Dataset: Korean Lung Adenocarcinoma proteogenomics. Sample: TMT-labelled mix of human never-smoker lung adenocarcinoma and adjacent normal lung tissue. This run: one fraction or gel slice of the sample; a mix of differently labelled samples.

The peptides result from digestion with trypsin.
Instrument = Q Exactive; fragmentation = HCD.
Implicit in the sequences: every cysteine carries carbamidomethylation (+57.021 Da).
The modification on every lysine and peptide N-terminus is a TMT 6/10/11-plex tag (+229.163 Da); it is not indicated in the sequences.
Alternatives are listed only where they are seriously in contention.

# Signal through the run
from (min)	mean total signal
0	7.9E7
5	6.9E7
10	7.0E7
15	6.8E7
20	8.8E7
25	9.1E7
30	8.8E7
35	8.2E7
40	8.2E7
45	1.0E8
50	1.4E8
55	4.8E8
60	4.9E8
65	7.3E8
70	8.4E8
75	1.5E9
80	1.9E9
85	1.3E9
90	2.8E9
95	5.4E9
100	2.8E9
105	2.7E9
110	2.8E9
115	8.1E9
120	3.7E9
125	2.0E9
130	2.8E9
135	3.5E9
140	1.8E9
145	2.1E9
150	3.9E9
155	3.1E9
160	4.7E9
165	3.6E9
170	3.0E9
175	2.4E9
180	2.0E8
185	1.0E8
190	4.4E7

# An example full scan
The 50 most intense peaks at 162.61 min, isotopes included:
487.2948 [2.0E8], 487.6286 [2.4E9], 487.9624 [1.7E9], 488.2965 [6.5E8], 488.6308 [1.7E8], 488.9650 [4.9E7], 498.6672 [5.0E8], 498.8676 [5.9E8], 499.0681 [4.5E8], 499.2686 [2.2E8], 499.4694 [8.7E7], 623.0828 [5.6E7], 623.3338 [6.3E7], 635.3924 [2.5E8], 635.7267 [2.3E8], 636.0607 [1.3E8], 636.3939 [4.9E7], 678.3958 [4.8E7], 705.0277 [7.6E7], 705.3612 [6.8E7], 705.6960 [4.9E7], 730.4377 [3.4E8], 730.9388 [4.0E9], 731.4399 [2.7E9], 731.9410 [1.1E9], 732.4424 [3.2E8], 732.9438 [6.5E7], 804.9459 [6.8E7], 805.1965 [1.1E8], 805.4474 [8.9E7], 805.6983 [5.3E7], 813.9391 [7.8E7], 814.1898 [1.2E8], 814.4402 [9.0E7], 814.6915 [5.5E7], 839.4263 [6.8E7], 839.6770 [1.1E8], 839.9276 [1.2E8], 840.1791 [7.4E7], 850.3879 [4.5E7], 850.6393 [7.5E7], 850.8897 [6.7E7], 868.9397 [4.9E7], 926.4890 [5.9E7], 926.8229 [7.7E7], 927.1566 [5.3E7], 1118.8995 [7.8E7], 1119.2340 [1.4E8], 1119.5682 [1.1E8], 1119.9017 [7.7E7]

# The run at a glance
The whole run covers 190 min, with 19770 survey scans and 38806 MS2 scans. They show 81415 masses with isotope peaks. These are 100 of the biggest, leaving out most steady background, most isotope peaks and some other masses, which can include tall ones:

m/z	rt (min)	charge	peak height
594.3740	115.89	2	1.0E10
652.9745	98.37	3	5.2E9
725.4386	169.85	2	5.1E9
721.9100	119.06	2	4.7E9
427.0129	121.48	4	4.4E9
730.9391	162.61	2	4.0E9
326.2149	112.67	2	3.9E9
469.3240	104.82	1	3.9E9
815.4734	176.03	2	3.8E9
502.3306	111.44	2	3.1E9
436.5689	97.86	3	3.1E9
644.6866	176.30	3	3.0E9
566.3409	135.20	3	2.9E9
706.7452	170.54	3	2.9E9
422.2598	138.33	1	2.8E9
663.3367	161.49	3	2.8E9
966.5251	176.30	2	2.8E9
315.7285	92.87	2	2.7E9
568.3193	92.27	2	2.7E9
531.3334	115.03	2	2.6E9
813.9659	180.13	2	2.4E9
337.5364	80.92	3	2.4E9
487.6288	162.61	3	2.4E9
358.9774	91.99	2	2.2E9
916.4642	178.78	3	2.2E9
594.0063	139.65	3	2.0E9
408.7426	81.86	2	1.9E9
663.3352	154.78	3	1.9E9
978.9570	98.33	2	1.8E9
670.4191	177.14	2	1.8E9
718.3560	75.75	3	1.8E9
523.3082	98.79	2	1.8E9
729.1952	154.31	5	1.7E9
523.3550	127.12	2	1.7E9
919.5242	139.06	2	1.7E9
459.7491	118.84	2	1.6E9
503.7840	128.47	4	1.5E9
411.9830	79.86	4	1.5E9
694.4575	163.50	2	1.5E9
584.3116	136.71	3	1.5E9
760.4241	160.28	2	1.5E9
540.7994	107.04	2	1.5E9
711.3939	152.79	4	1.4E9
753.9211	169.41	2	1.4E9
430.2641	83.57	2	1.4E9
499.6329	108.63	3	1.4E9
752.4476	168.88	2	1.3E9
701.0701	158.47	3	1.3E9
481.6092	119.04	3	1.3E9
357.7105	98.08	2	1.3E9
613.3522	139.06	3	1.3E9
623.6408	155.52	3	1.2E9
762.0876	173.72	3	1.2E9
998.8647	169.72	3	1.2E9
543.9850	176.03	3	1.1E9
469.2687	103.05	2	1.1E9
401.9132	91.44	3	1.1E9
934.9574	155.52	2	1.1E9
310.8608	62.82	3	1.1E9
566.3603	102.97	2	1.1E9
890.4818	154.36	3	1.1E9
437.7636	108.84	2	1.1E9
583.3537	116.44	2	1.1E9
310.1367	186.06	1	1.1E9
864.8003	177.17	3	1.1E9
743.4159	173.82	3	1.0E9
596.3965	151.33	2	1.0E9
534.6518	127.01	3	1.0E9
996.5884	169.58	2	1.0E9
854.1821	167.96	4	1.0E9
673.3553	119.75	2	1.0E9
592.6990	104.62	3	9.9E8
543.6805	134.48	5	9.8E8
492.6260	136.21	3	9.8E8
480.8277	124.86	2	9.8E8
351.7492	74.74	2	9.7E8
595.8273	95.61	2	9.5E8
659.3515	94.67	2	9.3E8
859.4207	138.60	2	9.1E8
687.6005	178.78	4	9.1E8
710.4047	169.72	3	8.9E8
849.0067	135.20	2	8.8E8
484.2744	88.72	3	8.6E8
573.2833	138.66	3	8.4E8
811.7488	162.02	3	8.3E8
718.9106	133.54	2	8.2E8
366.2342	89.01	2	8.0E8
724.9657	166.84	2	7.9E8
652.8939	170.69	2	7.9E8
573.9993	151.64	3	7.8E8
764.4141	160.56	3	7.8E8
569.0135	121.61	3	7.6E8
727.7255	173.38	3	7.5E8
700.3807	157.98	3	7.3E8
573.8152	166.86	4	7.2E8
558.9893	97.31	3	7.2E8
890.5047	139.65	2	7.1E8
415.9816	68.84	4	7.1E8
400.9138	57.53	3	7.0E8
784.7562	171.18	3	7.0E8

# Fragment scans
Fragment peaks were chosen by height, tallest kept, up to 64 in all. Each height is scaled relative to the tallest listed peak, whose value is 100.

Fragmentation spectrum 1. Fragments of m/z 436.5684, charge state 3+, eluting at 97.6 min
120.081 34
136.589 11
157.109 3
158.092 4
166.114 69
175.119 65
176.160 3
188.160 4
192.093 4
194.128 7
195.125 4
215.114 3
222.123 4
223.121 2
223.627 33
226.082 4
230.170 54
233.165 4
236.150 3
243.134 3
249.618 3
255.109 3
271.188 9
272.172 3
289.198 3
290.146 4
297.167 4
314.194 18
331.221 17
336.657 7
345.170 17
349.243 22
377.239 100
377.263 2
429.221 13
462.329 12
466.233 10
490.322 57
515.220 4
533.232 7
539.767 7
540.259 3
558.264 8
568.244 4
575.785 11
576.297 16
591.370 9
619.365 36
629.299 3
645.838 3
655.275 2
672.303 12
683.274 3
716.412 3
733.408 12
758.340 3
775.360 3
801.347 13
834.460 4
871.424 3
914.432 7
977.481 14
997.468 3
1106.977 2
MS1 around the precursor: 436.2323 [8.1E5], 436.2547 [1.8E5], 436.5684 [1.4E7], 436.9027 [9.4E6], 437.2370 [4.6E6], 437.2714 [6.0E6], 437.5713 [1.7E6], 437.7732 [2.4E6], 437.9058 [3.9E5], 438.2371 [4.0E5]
Top candidate: FLENEDRR, 0.99
Source protein: Alpha-1-antitrypsin (SERPINA1, P01009)
Fragment annotation:
120.081 34 Imm-F
136.589 11 n/a
157.109 3 y1-H2O
158.092 4 y1-NH3
166.114 69 y2++
175.119 65 y1
176.160 3 n/a
188.160 4 n/a
192.093 4 n/a
194.128 7 n/a
195.125 4 n/a
215.114 3 y3-NH3++
222.123 4 n/a
223.121 2 n/a
223.627 33 y3++
226.082 4 n/a
230.170 54 cleaved tag
233.165 4 n/a
236.150 3 n/a
243.134 3 internal LE
249.618 3 n/a
255.109 3 n/a
271.188 9 n/a
272.172 3 n/a
289.198 3 n/a
290.146 4 n/a
297.167 4 n/a
314.194 18 y2-NH3
331.221 17 y2
336.657 7 y5-NH3++
345.170 17 y5++
349.243 22 a1
377.239 100 b1
377.263 2 n/a
429.221 13 y3-NH3
462.329 12 a2
466.233 10 y7++
490.322 57 b2
515.220 4 internal NEDR
533.232 7 n/a
539.767 7 n/a
540.259 3 n/a
558.264 8 y4-NH3
568.244 4 n/a
575.785 11 n/a
576.297 16 n/a
591.370 9 a3
619.365 36 b3
629.299 3 n/a
645.838 3 n/a
655.275 2 n/a
672.303 12 y5-NH3
683.274 3 n/a
716.412 3 n/a
733.408 12 b4
758.340 3 n/a
775.360 3 n/a
801.347 13 y6-NH3
834.460 4 n/a
871.424 3 n/a
914.432 7 y7-NH3
977.481 14 b6
997.468 3 n/a
1106.977 2 n/a

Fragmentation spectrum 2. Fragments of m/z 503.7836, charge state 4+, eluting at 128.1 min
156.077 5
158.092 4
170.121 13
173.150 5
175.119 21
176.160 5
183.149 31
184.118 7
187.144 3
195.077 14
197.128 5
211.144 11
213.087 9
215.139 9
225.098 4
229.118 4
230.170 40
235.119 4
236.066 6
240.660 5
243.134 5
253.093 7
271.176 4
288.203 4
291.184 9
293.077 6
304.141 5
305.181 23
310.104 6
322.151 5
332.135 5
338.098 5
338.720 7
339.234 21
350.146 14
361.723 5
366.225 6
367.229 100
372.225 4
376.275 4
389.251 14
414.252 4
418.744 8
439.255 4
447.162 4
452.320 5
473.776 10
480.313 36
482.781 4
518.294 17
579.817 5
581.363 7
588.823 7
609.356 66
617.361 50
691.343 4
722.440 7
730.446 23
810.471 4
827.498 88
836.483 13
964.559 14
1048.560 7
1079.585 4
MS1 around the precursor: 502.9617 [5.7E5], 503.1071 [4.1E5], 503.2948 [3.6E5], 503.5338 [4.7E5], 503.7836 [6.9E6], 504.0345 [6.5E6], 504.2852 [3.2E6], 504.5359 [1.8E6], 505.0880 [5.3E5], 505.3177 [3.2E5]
Top candidate: HLEINPDHPIVETLR, 0.99
Source protein: Heat shock protein HSP 90-beta (HSP90AB1, P08238)
Fragment annotation:
156.077 5 n/a
158.092 4 y1-NH3
170.121 13 n/a
173.150 5 n/a
175.119 21 y1
176.160 5 n/a
183.149 31 internal PI-CO
184.118 7 b1++
187.144 3 internal TL-CO
195.077 14 n/a
197.128 5 internal TL-H2O
211.144 11 internal PI
213.087 9 internal PD
215.139 9 internal TL
225.098 4 internal DH-CO
229.118 4 internal VE
230.170 40 cleaved tag
235.119 4 internal HP
236.066 6 n/a
240.660 5 b2++
243.134 5 internal LE
253.093 7 internal DH
271.176 4 y2-NH3
288.203 4 y2
291.184 9 n/a
293.077 6 n/a
304.141 5 n/a
305.181 23 b3++
310.104 6 n/a
322.151 5 n/a
332.135 5 n/a
338.098 5 n/a
338.720 7 n/a
339.234 21 a1
350.146 14 internal PDH
361.723 5 b4++
366.225 6 n/a
367.229 100 b1
372.225 4 y3-NH3
376.275 4 n/a
389.251 14 y3
414.252 4 y7++
418.744 8 b5++
439.255 4 internal PIVE
447.162 4 n/a
452.320 5 a2
473.776 10 y8-H2O++
480.313 36 b2
482.781 4 y8++
518.294 17 y4
579.817 5 y10-H2O++
581.363 7 a3
588.823 7 y10++
609.356 66 b3
617.361 50 y5
691.343 4 n/a
722.440 7 b4
730.446 23 y6
810.471 4 y7-NH3
827.498 88 y7
836.483 13 b5
964.559 14 y8
1048.560 7 b7
1079.585 4 y9

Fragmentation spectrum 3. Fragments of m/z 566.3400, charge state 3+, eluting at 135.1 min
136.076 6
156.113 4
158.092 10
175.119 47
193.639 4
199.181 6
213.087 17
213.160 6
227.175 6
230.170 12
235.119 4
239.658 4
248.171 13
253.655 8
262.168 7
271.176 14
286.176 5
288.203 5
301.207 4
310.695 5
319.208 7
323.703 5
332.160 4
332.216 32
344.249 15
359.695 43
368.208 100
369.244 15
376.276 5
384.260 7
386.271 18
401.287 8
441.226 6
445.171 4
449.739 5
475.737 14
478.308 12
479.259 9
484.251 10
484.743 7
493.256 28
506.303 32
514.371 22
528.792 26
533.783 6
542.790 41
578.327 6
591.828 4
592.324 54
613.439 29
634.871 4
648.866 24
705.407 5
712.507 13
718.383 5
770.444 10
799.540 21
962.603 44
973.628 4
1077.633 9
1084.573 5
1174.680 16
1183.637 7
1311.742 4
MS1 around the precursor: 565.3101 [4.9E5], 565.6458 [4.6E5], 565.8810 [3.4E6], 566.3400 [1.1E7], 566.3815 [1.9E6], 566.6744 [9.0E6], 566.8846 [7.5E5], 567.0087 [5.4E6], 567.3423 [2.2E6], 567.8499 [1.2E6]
Top candidate: RHPDYSVVLLLR, 0.99
Source protein: Albumin (ALB, P02768)
Fragment annotation:
136.076 6 Imm-Y
156.113 4 n/a
158.092 10 y1-NH3
175.119 47 y1
193.639 4 b1++
199.181 6 internal LL-CO
213.087 17 internal PD
213.160 6 internal VL
227.175 6 internal LL
230.170 12 cleaved tag
235.119 4 internal HP
239.658 4 n/a
248.171 13 n/a
253.655 8 b2-NH3++
262.168 7 b2++
271.176 14 y2-NH3
286.176 5 internal SVV
288.203 5 y2
301.207 4 n/a
310.695 5 b3++
319.208 7 n/a
323.703 5 n/a
332.160 4 n/a
332.216 32 n/a
344.249 15 n/a
359.695 43 b4-NH3++
368.208 100 b4++
369.244 15 n/a
376.276 5 n/a
384.260 7 y3-NH3
386.271 18 b1
401.287 8 y3
441.226 6 b5-NH3++
445.171 4 n/a
449.739 5 b5++
475.737 14 n/a
478.308 12 n/a
479.259 9 n/a
484.251 10 b6-H2O++
484.743 7 b6-NH3++
493.256 28 b6++
506.303 32 b2-NH3
514.371 22 y4
528.792 26 n/a
533.783 6 b7-H2O++
542.790 41 b7++
578.327 6 n/a
591.828 4 n/a
592.324 54 b8++
613.439 29 y5
634.871 4 n/a
648.866 24 b9++
705.407 5 b10++
712.507 13 y6
718.383 5 b4-NH3
770.444 10 n/a
799.540 21 y7
962.603 44 y8
973.628 4 n/a
1077.633 9 y9
1084.573 5 b7
1174.680 16 y10
1183.637 7 b8
1311.742 4 y11

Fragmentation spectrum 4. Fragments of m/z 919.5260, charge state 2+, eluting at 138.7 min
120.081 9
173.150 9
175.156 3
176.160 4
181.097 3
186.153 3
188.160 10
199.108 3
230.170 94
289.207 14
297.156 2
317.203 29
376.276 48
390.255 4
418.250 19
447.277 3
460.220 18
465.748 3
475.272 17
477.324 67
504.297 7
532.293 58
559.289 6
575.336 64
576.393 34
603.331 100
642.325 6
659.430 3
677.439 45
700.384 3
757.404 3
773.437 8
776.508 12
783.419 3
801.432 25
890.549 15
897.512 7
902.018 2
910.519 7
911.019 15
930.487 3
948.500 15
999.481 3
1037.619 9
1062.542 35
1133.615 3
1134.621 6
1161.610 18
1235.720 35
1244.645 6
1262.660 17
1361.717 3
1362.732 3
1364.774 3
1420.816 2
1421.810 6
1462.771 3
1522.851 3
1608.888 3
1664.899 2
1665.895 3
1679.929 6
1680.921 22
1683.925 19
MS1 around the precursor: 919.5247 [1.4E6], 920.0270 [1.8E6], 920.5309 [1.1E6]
Top candidate: STGGAPTFNVTVTK, 0.99
Source protein: Profilin-1 (PFN1, P07737)
Fragment annotation:
120.081 9 Imm-F
173.150 9 n/a
175.156 3 n/a
176.160 4 n/a
181.097 3 internal PT-H2O
186.153 3 n/a
188.160 10 n/a
199.108 3 internal PT
230.170 94 cleaved tag
289.207 14 a1
297.156 2 n/a
317.203 29 b1
376.276 48 y1
390.255 4 a2
418.250 19 b2
447.277 3 a3
460.220 18 internal PTFN
465.748 3 n/a
475.272 17 b3
477.324 67 y2
504.297 7 a4
532.293 58 b4
559.289 6 internal PTFNV
575.336 64 a5
576.393 34 y3
603.331 100 b5
642.325 6 n/a
659.430 3 y4-H2O
677.439 45 y4
700.384 3 b6
757.404 3 n/a
773.437 8 a7
776.508 12 y5
783.419 3 b7-H2O
801.432 25 b7
890.549 15 y6
897.512 7 n/a
902.018 2 n/a
910.519 7 prec-H2O++
911.019 15 prec-NH3++
930.487 3 b8-H2O
948.500 15 b8
999.481 3 n/a
1037.619 9 y7
1062.542 35 b9
1133.615 3 a10
1134.621 6 n/a
1161.610 18 b10
1235.720 35 y9
1244.645 6 b11-H2O
1262.660 17 b11
1361.717 3 b12
1362.732 3 b12 isotope
1364.774 3 n/a
1420.816 2 n/a
1421.810 6 n/a
1462.771 3 b13
1522.851 3 n/a
1608.888 3 n/a
1664.899 2 n/a
1665.895 3 n/a
1679.929 6 n/a
1680.921 22 n/a
1683.925 19 n/a

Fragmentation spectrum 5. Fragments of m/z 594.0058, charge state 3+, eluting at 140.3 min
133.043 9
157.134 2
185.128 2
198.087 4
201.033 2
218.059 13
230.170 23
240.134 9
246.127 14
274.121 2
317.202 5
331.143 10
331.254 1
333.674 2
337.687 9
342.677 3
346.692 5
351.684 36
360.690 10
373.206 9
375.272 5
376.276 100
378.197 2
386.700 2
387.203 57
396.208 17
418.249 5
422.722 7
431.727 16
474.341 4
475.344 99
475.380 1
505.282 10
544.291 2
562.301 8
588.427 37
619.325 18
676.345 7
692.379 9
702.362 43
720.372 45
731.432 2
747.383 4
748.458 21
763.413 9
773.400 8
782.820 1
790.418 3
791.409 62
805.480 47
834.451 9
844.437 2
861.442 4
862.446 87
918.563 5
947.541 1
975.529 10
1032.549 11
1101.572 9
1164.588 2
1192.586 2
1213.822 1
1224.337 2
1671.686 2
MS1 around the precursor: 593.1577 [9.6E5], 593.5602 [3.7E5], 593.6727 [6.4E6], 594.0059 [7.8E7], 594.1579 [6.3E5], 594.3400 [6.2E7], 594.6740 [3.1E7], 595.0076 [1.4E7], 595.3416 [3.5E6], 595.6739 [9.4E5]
Top candidate: STSGGTAALGCLVK, 0.99
Source protein: Immunoglobulin gamma-1 heavy chain (P0DOX5) (or a close relative)
Fragment annotation:
133.043 9 Imm-C(cam)
157.134 2 internal AL-CO
185.128 2 internal AL
198.087 4 n/a
201.033 2 n/a
218.059 13 internal GC
230.170 23 cleaved tag
240.134 9 n/a
246.127 14 internal CL-CO
274.121 2 internal CL
317.202 5 b1
331.143 10 internal LGC
331.254 1 n/a
333.674 2 n/a
337.687 9 n/a
342.677 3 n/a
346.692 5 n/a
351.684 36 n/a
360.690 10 n/a
373.206 9 n/a
375.272 5 n/a
376.276 100 y1
378.197 2 n/a
386.700 2 n/a
387.203 57 n/a
396.208 17 n/a
418.249 5 b2
422.722 7 n/a
431.727 16 n/a
474.341 4 n/a
475.344 99 y2
475.380 1 n/a
505.282 10 b3
544.291 2 b4-H2O
562.301 8 b4
588.427 37 y3
619.325 18 b5
676.345 7 n/a
692.379 9 a6
702.362 43 b6-H2O
720.372 45 b6
731.432 2 y4-NH3
747.383 4 n/a
748.458 21 y4
763.413 9 a7
773.400 8 b7-H2O
782.820 1 n/a
790.418 3 n/a
791.409 62 b7
805.480 47 y5
834.451 9 a8
844.437 2 b8-H2O
861.442 4 n/a
862.446 87 b8
918.563 5 y6
947.541 1 a9
975.529 10 b9
1032.549 11 b10
1101.572 9 n/a
1164.588 2 a11
1192.586 2 b11
1213.822 1 n/a
1224.337 2 n/a
1671.686 2 n/a

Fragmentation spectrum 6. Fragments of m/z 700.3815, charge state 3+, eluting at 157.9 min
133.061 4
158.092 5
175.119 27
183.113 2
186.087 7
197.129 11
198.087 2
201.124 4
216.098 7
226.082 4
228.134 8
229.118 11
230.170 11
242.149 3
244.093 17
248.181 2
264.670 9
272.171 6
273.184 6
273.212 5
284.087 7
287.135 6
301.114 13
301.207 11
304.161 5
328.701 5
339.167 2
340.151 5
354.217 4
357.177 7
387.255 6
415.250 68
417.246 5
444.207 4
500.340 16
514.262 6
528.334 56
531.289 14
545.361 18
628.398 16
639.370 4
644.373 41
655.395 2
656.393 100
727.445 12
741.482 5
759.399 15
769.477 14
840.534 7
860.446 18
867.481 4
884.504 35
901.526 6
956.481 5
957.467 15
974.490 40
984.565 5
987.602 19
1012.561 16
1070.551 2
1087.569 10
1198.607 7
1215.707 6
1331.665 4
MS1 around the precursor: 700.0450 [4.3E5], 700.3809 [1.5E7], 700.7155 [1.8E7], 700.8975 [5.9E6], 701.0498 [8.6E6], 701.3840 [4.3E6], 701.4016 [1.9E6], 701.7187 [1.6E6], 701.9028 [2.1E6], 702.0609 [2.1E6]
Top candidate: ANLQIDQINTDLNLER, 0.99
Source protein: Myosin-9 (MYH9, P35579)
Fragment annotation:
133.061 4 n/a
158.092 5 y1-NH3
175.119 27 y1
183.113 2 n/a
186.087 7 n/a
197.129 11 n/a
198.087 2 internal NT-H2O
201.124 4 internal ID-CO
216.098 7 internal NT
226.082 4 n/a
228.134 8 internal NL
229.118 11 internal ID
230.170 11 cleaved tag
242.149 3 internal LQ
244.093 17 internal DQ
248.181 2 n/a
264.670 9 n/a
272.171 6 n/a
273.184 6 n/a
273.212 5 a1
284.087 7 n/a
287.135 6 y2-NH3
301.114 13 n/a
301.207 11 b1
304.161 5 y2
328.701 5 n/a
339.167 2 n/a
340.151 5 n/a
354.217 4 n/a
357.177 7 internal QID
387.255 6 a2
415.250 68 b2
417.246 5 y3
444.207 4 internal INTD
500.340 16 a3
514.262 6 y4-NH3
528.334 56 b3
531.289 14 y4
545.361 18 n/a
628.398 16 a4
639.370 4 b4-NH3
644.373 41 y5
655.395 2 n/a
656.393 100 b4
727.445 12 n/a
741.482 5 a5
759.399 15 y6
769.477 14 b5
840.534 7 n/a
860.446 18 y7
867.481 4 b6-NH3
884.504 35 b6
901.526 6 n/a
956.481 5 y8-H2O
957.467 15 y8-NH3
974.490 40 y8
984.565 5 a7
987.602 19 n/a
1012.561 16 b7
1070.551 2 y9-NH3
1087.569 10 y9
1198.607 7 y10-NH3
1215.707 6 n/a
1331.665 4 n/a

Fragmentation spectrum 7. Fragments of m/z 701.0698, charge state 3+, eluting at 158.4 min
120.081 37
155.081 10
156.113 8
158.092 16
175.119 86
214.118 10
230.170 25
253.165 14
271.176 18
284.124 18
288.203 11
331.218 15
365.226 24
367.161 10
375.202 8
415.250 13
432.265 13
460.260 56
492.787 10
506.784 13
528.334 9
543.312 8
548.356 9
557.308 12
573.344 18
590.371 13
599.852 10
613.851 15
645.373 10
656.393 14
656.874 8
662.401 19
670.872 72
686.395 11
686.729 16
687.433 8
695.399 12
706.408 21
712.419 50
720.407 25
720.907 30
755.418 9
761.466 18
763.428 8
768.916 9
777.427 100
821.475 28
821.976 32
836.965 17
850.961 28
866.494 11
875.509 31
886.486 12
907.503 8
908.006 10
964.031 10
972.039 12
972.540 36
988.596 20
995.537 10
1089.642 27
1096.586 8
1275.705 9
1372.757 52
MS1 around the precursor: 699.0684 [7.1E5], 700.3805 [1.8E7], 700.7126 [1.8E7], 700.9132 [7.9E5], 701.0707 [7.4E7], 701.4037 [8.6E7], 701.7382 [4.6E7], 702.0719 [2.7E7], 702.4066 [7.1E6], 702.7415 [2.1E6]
Top candidate: TELRPGETLNVNFLLR, 0.99
Source protein: Complement C3 (C3, P01024)
Fragment annotation:
120.081 37 Imm-F
155.081 10 internal PG
156.113 8 n/a
158.092 16 y1-NH3
175.119 86 y1
214.118 10 internal NV
230.170 25 cleaved tag
253.165 14 n/a
271.176 18 y2-NH3
284.124 18 internal PGE
288.203 11 y2
331.218 15 b1
365.226 24 b4++
367.161 10 n/a
375.202 8 internal NFL
415.250 13 n/a
432.265 13 a2
460.260 56 b2
492.787 10 n/a
506.784 13 b7++
528.334 9 n/a
543.312 8 n/a
548.356 9 y4
557.308 12 b8++
573.344 18 b3
590.371 13 n/a
599.852 10 n/a
613.851 15 b9++
645.373 10 y5-NH3
656.393 14 n/a
656.874 8 n/a
662.401 19 y5
670.872 72 b10++
686.395 11 n/a
686.729 16 n/a
687.433 8 n/a
695.399 12 prec-NH3+++
706.408 21 n/a
712.419 50 b4-NH3
720.407 25 b11++
720.907 30 b11++ isotope
755.418 9 n/a
761.466 18 y6
763.428 8 n/a
768.916 9 b12-NH3++
777.427 100 b12++
821.475 28 y14++
821.976 32 y14++ isotope
836.965 17 n/a
850.961 28 b13++
866.494 11 b6-NH3
875.509 31 y7
886.486 12 n/a
907.503 8 b14++
908.006 10 b14++ isotope
964.031 10 n/a
972.039 12 n/a
972.540 36 n/a
988.596 20 y8
995.537 10 b7-NH3
1089.642 27 y9
1096.586 8 b8-NH3
1275.705 9 y11
1372.757 52 y12

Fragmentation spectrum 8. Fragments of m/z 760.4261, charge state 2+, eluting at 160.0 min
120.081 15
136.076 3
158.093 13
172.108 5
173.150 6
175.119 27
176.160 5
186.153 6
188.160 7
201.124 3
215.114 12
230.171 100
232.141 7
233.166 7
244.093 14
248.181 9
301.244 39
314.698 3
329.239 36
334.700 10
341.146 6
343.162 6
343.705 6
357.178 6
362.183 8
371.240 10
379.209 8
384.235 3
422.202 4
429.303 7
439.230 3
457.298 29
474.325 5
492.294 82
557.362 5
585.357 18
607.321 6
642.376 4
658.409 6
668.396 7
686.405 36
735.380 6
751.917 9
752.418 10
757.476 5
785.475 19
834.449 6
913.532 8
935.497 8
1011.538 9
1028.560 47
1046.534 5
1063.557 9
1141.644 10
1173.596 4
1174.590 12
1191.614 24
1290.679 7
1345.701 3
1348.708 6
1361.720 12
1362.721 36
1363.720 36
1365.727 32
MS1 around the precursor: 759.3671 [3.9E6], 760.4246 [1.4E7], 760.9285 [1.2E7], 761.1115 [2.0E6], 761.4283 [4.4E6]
Top candidate: VQQTVQDLFGR, 0.99
Source protein: Stress-70 protein, mitochondrial (HSPA9, P38646)
Fragment annotation:
120.081 15 Imm-F
136.076 3 n/a
158.093 13 y1-NH3
172.108 5 n/a
173.150 6 n/a
175.119 27 y1
176.160 5 n/a
186.153 6 n/a
188.160 7 n/a
201.124 3 internal TV
215.114 12 y2-NH3
230.171 100 cleaved tag
232.141 7 y2
233.166 7 n/a
244.093 14 internal QD
248.181 9 n/a
301.244 39 a1
314.698 3 n/a
329.239 36 b1
334.700 10 n/a
341.146 6 n/a
343.162 6 internal VQD
343.705 6 n/a
357.178 6 internal QDL
362.183 8 y3-NH3
371.240 10 n/a
379.209 8 y3
384.235 3 n/a
422.202 4 n/a
429.303 7 a2
439.230 3 n/a
457.298 29 b2
474.325 5 n/a
492.294 82 y4
557.362 5 a3
585.357 18 b3
607.321 6 y5
642.376 4 n/a
658.409 6 a4
668.396 7 b4-H2O
686.405 36 b4
735.380 6 y6
751.917 9 prec-NH3++
752.418 10 prec-NH3++ isotope
757.476 5 a5
785.475 19 b5
834.449 6 y7
913.532 8 b6
935.497 8 y8
1011.538 9 b7-NH3
1028.560 47 b7
1046.534 5 y9-NH3
1063.557 9 y9
1141.644 10 b8
1173.596 4 y10-H2O
1174.590 12 y10-NH3
1191.614 24 y10
1290.679 7 n/a
1345.701 3 n/a
1348.708 6 n/a
1361.720 12 n/a
1362.721 36 n/a
1363.720 36 n/a
1365.727 32 n/a

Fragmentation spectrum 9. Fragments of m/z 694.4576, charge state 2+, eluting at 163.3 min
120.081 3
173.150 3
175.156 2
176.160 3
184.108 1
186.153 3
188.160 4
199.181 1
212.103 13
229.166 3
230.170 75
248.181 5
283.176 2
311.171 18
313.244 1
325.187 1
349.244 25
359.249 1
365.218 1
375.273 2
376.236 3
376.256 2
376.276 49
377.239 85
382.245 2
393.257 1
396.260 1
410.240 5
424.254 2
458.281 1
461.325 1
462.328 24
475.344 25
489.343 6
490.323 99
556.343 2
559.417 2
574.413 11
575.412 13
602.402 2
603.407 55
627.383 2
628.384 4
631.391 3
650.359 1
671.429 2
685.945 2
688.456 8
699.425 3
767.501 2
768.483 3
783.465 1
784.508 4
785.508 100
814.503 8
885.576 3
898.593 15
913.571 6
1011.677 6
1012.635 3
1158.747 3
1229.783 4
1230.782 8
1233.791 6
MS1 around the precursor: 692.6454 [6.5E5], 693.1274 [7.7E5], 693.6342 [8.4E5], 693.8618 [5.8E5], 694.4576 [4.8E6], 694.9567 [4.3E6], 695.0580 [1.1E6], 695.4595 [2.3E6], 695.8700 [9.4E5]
Top candidate: FIIPNVVK, 0.99
Source protein: L-lactate dehydrogenase A chain (LDHA, P00338)
Fragment annotation:
120.081 3 Imm-F
173.150 3 n/a
175.156 2 n/a
176.160 3 n/a
184.108 1 internal PN-CO
186.153 3 n/a
188.160 4 n/a
199.181 1 n/a
212.103 13 internal PN
229.166 3 n/a
230.170 75 cleaved tag
248.181 5 n/a
283.176 2 n/a
311.171 18 internal PNV
313.244 1 n/a
325.187 1 internal IPN
349.244 25 a1
359.249 1 y1-NH3
365.218 1 n/a
375.273 2 n/a
376.236 3 n/a
376.256 2 n/a
376.276 49 y1
377.239 85 b1
382.245 2 n/a
393.257 1 y5++
396.260 1 n/a
410.240 5 internal PNVV
424.254 2 internal IPNV
458.281 1 n/a
461.325 1 n/a
462.328 24 a2
475.344 25 y2
489.343 6 n/a
490.323 99 b2
556.343 2 n/a
559.417 2 n/a
574.413 11 y3
575.412 13 a3
602.402 2 n/a
603.407 55 b3
627.383 2 n/a
628.384 4 n/a
631.391 3 n/a
650.359 1 n/a
671.429 2 y4-NH3
685.945 2 prec-NH3++
688.456 8 y4
699.425 3 n/a
767.501 2 n/a
768.483 3 y5-NH3
783.465 1 n/a
784.508 4 n/a
785.508 100 y5
814.503 8 b5
885.576 3 a6
898.593 15 y6
913.571 6 b6
1011.677 6 y7
1012.635 3 b7
1158.747 3 n/a
1229.783 4 n/a
1230.782 8 n/a
1233.791 6 n/a

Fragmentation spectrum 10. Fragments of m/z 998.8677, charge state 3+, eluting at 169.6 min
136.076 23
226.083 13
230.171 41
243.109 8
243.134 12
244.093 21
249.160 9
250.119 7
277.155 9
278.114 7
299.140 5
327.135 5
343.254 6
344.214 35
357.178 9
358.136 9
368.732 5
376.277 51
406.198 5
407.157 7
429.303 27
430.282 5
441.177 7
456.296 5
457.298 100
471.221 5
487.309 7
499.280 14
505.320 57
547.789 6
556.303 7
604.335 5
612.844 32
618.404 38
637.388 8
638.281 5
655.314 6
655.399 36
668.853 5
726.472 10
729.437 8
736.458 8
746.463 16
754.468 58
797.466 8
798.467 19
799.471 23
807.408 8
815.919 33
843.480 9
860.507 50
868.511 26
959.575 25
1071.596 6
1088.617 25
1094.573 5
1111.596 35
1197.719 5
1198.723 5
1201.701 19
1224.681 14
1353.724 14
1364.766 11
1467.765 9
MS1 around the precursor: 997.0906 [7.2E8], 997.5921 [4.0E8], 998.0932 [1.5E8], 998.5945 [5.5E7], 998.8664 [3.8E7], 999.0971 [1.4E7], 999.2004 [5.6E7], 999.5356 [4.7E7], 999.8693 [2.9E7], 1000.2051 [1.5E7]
Top candidate: NIPTVNENLENYYLEVNQLEK, 0.99
Source protein: Lumican (LUM, P51884)
Fragment annotation:
136.076 23 Imm-Y
226.083 13 internal NE-H2O
230.171 41 cleaved tag
243.109 8 internal NQ
243.134 12 internal LE
244.093 21 internal NE
249.160 9 internal YL-CO
250.119 7 internal NY-CO
277.155 9 internal YL
278.114 7 internal NY
299.140 5 internal YY-CO
327.135 5 internal YY
343.254 6 n/a
344.214 35 b1
357.178 9 internal ENL
358.136 9 internal NEN
368.732 5 n/a
376.277 51 y1
406.198 5 internal YLE
407.157 7 internal ENY
429.303 27 a2
430.282 5 n/a
441.177 7 internal NYY
456.296 5 n/a
457.298 100 b2
471.221 5 internal NENL
487.309 7 y2-H2O
499.280 14 n/a
505.320 57 y2
547.789 6 n/a
556.303 7 n/a
604.335 5 n/a
612.844 32 n/a
618.404 38 y3
637.388 8 b4-H2O
638.281 5 n/a
655.314 6 n/a
655.399 36 b4
668.853 5 n/a
726.472 10 a5
729.437 8 y4-NH3
736.458 8 b5-H2O
746.463 16 y4
754.468 58 b5
797.466 8 n/a
798.467 19 n/a
799.471 23 n/a
807.408 8 n/a
815.919 33 n/a
843.480 9 y5-NH3
860.507 50 y5
868.511 26 b6
959.575 25 y6
1071.596 6 y7-NH3
1088.617 25 y7
1094.573 5 b8-NH3
1111.596 35 b8
1197.719 5 n/a
1198.723 5 n/a
1201.701 19 y8
1224.681 14 b9
1353.724 14 b10
1364.766 11 y9
1467.765 9 b11

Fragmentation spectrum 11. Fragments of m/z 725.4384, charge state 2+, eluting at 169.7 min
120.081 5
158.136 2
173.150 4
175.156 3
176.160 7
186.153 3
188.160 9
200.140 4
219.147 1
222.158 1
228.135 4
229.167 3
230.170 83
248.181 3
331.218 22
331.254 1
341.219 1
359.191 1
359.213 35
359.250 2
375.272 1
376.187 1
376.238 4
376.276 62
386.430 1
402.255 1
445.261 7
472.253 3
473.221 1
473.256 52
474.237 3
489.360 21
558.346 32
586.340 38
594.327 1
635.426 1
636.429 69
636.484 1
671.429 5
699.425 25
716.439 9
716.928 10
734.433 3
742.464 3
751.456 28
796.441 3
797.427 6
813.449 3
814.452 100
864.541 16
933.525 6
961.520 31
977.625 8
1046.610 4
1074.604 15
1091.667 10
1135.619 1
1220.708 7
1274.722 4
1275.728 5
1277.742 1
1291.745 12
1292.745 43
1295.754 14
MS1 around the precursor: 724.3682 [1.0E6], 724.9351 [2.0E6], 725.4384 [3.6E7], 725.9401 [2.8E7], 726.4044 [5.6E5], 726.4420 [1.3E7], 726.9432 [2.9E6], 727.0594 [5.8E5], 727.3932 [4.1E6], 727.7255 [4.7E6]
Top candidate: ENLLDFIK, 0.99
Source protein: Protein disulfide-isomerase (P4HB, P07237)
Fragment annotation:
120.081 5 Imm-F
158.136 2 n/a
173.150 4 n/a
175.156 3 n/a
176.160 7 n/a
186.153 3 n/a
188.160 9 n/a
200.140 4 internal NL-CO
219.147 1 n/a
222.158 1 n/a
228.135 4 internal NL
229.167 3 n/a
230.170 83 cleaved tag
248.181 3 n/a
331.218 22 a1
331.254 1 n/a
341.219 1 internal NLL
359.191 1 n/a
359.213 35 b1
359.250 2 y1-NH3
375.272 1 n/a
376.187 1 internal LDF
376.238 4 n/a
376.276 62 y1
386.430 1 n/a
402.255 1 n/a
445.261 7 a2
472.253 3 n/a
473.221 1 n/a
473.256 52 b2
474.237 3 n/a
489.360 21 y2
558.346 32 a3
586.340 38 b3
594.327 1 n/a
635.426 1 n/a
636.429 69 y3
636.484 1 n/a
671.429 5 a4
699.425 25 b4
716.439 9 prec-H2O++
716.928 10 prec-NH3++
734.433 3 y4-NH3
742.464 3 n/a
751.456 28 y4
796.441 3 b5-H2O
797.427 6 b5-NH3
813.449 3 n/a
814.452 100 b5
864.541 16 y5
933.525 6 a6
961.520 31 b6
977.625 8 y6
1046.610 4 a7
1074.604 15 b7
1091.667 10 y7
1135.619 1 n/a
1220.708 7 n/a
1274.722 4 n/a
1275.728 5 n/a
1277.742 1 n/a
1291.745 12 n/a
1292.745 43 n/a
1295.754 14 n/a

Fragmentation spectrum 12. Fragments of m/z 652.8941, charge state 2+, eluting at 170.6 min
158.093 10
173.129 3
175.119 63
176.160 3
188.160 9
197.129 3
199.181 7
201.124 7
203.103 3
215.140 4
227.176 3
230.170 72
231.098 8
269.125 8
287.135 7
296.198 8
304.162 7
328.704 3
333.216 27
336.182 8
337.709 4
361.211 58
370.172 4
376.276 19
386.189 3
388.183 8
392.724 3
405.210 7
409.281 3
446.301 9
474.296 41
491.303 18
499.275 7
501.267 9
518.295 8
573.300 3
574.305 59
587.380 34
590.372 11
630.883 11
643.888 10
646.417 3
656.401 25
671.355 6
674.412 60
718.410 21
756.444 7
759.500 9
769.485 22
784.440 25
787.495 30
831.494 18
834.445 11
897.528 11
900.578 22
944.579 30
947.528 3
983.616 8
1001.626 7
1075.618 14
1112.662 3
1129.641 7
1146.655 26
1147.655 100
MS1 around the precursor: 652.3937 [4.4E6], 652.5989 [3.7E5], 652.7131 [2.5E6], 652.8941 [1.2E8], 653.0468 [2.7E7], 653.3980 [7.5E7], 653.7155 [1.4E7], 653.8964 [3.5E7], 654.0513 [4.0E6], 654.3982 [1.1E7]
Top candidate: MLISILTER, 0.99
Source protein: Annexin A3 (ANXA3, P12429)
Fragment annotation:
158.093 10 y1-NH3
173.129 3 internal IS-CO
175.119 63 y1
176.160 3 n/a
188.160 9 n/a
197.129 3 internal LT-H2O
199.181 7 internal LI-CO
201.124 7 internal IS
203.103 3 internal TE-CO
215.140 4 internal LT
227.176 3 internal LI
230.170 72 cleaved tag
231.098 8 internal TE
269.125 8 n/a
287.135 7 y2-NH3
296.198 8 n/a
304.162 7 y2
328.704 3 n/a
333.216 27 a1
336.182 8 n/a
337.709 4 n/a
361.211 58 b1
370.172 4 n/a
376.276 19 n/a
386.189 3 n/a
388.183 8 y3-NH3
392.724 3 n/a
405.210 7 y3
409.281 3 n/a
446.301 9 a2
474.296 41 b2
491.303 18 n/a
499.275 7 n/a
501.267 9 y4-NH3
518.295 8 y4
573.300 3 n/a
574.305 59 n/a
587.380 34 b3
590.372 11 n/a
630.883 11 n/a
643.888 10 prec-H2O++
646.417 3 a4
656.401 25 b4-H2O
671.355 6 n/a
674.412 60 b4
718.410 21 y6
756.444 7 n/a
759.500 9 a5
769.485 22 b5-H2O
784.440 25 n/a
787.495 30 b5
831.494 18 y7
834.445 11 n/a
897.528 11 n/a
900.578 22 b6
944.579 30 y8
947.528 3 n/a
983.616 8 b7-H2O
1001.626 7 b7
1075.618 14 n/a
1112.662 3 b8-H2O
1129.641 7 n/a
1146.655 26 n/a
1147.655 100 n/a

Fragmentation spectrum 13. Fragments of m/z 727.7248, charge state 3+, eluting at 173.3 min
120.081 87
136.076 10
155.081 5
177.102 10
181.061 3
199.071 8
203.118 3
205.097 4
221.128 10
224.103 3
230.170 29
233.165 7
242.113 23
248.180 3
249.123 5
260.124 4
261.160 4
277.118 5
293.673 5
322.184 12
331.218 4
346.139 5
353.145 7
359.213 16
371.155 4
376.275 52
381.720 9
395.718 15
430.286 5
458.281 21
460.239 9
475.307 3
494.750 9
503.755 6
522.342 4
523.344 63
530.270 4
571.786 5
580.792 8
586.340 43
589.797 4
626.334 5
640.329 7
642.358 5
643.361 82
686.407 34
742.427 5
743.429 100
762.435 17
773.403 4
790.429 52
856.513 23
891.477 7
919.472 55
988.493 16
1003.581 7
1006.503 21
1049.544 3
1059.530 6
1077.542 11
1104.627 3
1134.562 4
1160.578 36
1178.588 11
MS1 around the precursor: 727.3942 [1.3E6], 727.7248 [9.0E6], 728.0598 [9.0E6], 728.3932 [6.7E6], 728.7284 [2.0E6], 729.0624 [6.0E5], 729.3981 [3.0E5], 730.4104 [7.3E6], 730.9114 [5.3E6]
Top candidate: EVQGFESATFLGYFK, 0.99
Source protein: Gelsolin (GSN, P06396)
Fragment annotation:
120.081 87 Imm-F
136.076 10 Imm-Y
155.081 5 n/a
177.102 10 internal GF-CO
181.061 3 n/a
199.071 8 n/a
203.118 3 n/a
205.097 4 internal GF
221.128 10 internal TF-CO
224.103 3 n/a
230.170 29 cleaved tag
233.165 7 internal FL-CO
242.113 23 internal SAT-H2O
248.180 3 n/a
249.123 5 internal TF
260.124 4 internal SAT
261.160 4 internal FL
277.118 5 internal FE
293.673 5 n/a
322.184 12 n/a
331.218 4 a1
346.139 5 n/a
353.145 7 n/a
359.213 16 b1
371.155 4 n/a
376.275 52 y1
381.720 9 n/a
395.718 15 n/a
430.286 5 a2
458.281 21 b2
460.239 9 n/a
475.307 3 n/a
494.750 9 n/a
503.755 6 n/a
522.342 4 n/a
523.344 63 y2
530.270 4 n/a
571.786 5 n/a
580.792 8 n/a
586.340 43 b3
589.797 4 n/a
626.334 5 b4-NH3
640.329 7 n/a
642.358 5 n/a
643.361 82 b4
686.407 34 y3
742.427 5 n/a
743.429 100 y4
762.435 17 a5
773.403 4 b5-NH3
790.429 52 b5
856.513 23 y5
891.477 7 a6
919.472 55 b6
988.493 16 b7-H2O
1003.581 7 y6
1006.503 21 b7
1049.544 3 a8
1059.530 6 b8-H2O
1077.542 11 b8
1104.627 3 y7
1134.562 4 n/a
1160.578 36 b9-H2O
1178.588 11 b9

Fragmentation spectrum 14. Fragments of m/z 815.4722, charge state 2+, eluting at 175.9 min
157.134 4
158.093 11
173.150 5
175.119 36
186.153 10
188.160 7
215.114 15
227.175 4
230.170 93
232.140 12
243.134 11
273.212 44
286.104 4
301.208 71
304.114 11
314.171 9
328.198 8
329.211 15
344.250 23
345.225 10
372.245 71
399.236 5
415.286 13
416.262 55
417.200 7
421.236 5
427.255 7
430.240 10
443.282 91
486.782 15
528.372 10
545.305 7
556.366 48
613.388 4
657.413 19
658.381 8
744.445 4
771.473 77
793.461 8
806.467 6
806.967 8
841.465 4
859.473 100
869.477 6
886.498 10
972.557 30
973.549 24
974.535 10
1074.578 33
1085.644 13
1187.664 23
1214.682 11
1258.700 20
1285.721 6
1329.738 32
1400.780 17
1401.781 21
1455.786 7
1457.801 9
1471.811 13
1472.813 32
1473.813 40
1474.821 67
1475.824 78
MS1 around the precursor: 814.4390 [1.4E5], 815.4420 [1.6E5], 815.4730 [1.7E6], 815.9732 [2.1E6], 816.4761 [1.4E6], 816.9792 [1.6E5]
Top candidate: AAAITSDILEALGR, 0.99
Source protein: Periostin (POSTN, Q15063)
Fragment annotation:
157.134 4 n/a
158.093 11 y1-NH3
173.150 5 n/a
175.119 36 y1
186.153 10 n/a
188.160 7 n/a
215.114 15 y2-NH3
227.175 4 internal IL
230.170 93 cleaved tag
232.140 12 y2
243.134 11 internal LE
273.212 44 a1
286.104 4 internal TSD-H2O
301.208 71 b1
304.114 11 internal TSD
314.171 9 internal LEA
328.198 8 y3-NH3
329.211 15 n/a
344.250 23 a2
345.225 10 y3
372.245 71 b2
399.236 5 y4-NH3
415.286 13 a3
416.262 55 y4
417.200 7 internal ITSD
421.236 5 n/a
427.255 7 internal ILEA
430.240 10 n/a
443.282 91 b3
486.782 15 n/a
528.372 10 a4
545.305 7 y5
556.366 48 b4
613.388 4 n/a
657.413 19 b5
658.381 8 n/a
744.445 4 b6
771.473 77 y7
793.461 8 n/a
806.467 6 prec-H2O++
806.967 8 prec-NH3++
841.465 4 b7-H2O
859.473 100 b7
869.477 6 y8-NH3
886.498 10 y8
972.557 30 b8
973.549 24 n/a
974.535 10 n/a
1074.578 33 y10
1085.644 13 b9
1187.664 23 y11
1214.682 11 b10
1258.700 20 y12
1285.721 6 b11
1329.738 32 y13
1400.780 17 n/a
1401.781 21 n/a
1455.786 7 n/a
1457.801 9 n/a
1471.811 13 n/a
1472.813 32 n/a
1473.813 40 n/a
1474.821 67 n/a
1475.824 78 n/a

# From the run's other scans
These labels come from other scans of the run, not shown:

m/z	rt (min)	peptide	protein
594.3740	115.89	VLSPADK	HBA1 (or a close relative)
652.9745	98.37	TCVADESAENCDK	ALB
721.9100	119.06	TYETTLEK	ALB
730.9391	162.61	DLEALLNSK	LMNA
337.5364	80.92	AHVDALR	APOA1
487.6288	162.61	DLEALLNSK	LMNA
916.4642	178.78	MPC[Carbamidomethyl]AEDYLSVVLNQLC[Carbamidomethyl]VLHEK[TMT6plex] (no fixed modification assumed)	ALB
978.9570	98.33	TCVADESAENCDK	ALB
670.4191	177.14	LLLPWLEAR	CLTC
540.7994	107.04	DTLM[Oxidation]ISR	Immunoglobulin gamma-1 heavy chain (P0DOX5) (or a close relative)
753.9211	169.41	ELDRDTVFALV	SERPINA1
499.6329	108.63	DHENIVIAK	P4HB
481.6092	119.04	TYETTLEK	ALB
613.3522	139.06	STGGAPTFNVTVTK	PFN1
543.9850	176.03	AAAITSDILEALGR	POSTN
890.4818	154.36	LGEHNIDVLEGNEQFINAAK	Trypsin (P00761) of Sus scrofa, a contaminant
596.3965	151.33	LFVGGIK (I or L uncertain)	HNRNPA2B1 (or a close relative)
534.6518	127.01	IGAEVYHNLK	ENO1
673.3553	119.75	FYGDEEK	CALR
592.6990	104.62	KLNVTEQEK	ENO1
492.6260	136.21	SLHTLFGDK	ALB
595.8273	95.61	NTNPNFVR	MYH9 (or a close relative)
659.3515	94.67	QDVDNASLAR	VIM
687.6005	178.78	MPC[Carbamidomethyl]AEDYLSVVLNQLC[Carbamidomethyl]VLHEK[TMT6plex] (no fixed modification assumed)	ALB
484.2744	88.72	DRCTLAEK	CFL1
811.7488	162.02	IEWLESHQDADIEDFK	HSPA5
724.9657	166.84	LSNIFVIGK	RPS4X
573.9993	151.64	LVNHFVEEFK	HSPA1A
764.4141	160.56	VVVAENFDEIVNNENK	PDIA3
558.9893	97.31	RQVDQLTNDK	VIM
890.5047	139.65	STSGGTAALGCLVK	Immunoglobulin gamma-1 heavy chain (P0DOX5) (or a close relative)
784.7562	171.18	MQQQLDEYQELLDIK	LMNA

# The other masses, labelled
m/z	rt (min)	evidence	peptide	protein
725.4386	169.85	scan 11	ENLLDFIK	P4HB
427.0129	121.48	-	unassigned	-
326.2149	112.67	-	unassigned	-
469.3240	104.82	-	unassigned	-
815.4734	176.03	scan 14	AAAITSDILEALGR	POSTN
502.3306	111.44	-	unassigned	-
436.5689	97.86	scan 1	FLENEDRR	SERPINA1
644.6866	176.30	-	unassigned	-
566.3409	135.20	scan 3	RHPDYSVVLLLR	ALB
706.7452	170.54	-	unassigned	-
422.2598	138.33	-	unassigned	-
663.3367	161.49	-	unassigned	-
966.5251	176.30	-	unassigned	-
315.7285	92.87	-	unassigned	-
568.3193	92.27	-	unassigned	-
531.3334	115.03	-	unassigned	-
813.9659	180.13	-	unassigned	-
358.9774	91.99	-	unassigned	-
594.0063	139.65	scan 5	STSGGTAALGCLVK	Immunoglobulin gamma-1 heavy chain (P0DOX5) (or a close relative)
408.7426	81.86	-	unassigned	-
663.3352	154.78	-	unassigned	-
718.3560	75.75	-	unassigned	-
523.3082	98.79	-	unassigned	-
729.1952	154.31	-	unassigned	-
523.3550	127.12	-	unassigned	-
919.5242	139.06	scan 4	STGGAPTFNVTVTK	PFN1
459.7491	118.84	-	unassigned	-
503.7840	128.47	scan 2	HLEINPDHPIVETLR	HSP90AB1
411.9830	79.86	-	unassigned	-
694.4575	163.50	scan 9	FIIPNVVK	LDHA
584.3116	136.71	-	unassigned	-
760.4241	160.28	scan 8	VQQTVQDLFGR	HSPA9
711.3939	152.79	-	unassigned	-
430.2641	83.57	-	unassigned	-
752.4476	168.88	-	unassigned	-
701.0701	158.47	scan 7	TELRPGETLNVNFLLR	C3
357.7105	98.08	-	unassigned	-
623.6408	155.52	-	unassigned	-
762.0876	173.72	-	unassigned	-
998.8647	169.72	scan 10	NIPTVNENLENYYLEVNQLEK	LUM
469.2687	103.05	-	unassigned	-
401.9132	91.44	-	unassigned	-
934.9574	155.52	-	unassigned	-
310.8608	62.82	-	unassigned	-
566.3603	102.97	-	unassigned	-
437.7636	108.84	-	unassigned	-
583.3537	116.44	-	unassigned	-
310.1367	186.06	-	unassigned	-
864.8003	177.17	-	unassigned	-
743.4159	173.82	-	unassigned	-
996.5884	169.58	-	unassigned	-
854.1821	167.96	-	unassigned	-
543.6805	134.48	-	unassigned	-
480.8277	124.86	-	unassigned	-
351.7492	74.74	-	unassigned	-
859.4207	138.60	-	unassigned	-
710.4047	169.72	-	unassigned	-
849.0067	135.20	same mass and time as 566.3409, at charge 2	RHPDYSVVLLLR	ALB
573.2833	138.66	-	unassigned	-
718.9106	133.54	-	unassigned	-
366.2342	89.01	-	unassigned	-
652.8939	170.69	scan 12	MLISILTER	ANXA3
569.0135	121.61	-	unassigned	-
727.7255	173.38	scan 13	EVQGFESATFLGYFK	GSN
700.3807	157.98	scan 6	ANLQIDQINTDLNLER	MYH9
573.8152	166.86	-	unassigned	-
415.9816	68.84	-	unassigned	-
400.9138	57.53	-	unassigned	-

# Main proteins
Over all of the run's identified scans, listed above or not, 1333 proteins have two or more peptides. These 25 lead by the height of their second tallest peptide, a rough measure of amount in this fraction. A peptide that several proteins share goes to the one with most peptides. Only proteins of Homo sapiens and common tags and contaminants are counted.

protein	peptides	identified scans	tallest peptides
Albumin (ALB, P02768)	52	116	5.2E9 4.7E9 2.9E9
Immunoglobulin gamma-1 heavy chain (P0DOX5) (or a close relative)	16	39	3.5E9 2.0E9 1.5E9
Alpha-1-antitrypsin (SERPINA1, P01009)	19	32	3.1E9 1.4E9 4.3E8
Protein disulfide-isomerase (P4HB, P07237)	10	19	5.1E9 1.4E9 2.9E7
Alpha-enolase (ENO1, P06733)	13	23	1.0E9 9.9E8 4.7E7
Myosin-9 (MYH9, P35579)	34	53	9.5E8 7.3E8 3.9E8
Vimentin (VIM, P08670)	33	44	9.3E8 7.2E8 2.1E8
Prelamin-A/C (LMNA, P02545)	17	30	4.0E9 7.0E8 3.6E8
Tubulin alpha-1B chain (TUBA1B, P68363) (or a close relative)	12	16	1.2E9 6.1E8 9.3E6
Periostin (POSTN, Q15063)	13	23	3.8E9 6.0E8 2.2E8
Keratin, type I cytoskeletal 19 (KRT19, P08727)	19	36	6.9E8 5.9E8 4.1E8
Endoplasmic reticulum chaperone BiP (HSPA5, P11021)	7	10	8.3E8 5.8E8 4.4E7
Apolipoprotein A-I (APOA1, P02647)	8	20	2.4E9 5.1E8 1.4E7
Fructose-1,6-bisphosphatase 1 (FBP1, P09467)	5	10	5.5E8 4.2E8 1.1E7
Fibronectin (FN1, P02751)	35	53	5.2E8 3.3E8 2.8E8
Mucin-5AC (MUC5AC, P98088)	31	41	6.3E8 3.3E8 2.0E8
ADP/ATP translocase 2 (SLC25A5, P05141) (or a close relative)	4	6	6.3E8 3.1E8 7.6E6
Complement C3 (C3, P01024)	22	31	1.3E9 3.0E8 2.6E8
Keratin, type I cytoskeletal 18 (KRT18, P05783)	16	20	3.6E8 3.0E8 1.7E8
Plectin (PLEC, Q15149)	48	63	3.9E8 2.7E8 2.5E8
Hemoglobin subunit beta (HBB, P68871)	18	25	3.8E8 2.6E8 1.3E8
Collagen alpha-3(VI) chain (COL6A3, P12111)	20	27	4.3E8 2.5E8 1.2E8
Malate dehydrogenase, cytoplasmic (MDH1, P40925)	9	13	3.0E8 2.2E8 4.2E7
Isoform 2 of Tropomyosin beta chain (TPM2, P07951-2) (or a close relative)	3	8	4.6E8 2.2E8 2.0E7
Large ribosomal subunit protein uL6 (RPL9, P32969)	3	7	3.0E8 2.2E8 8.0E6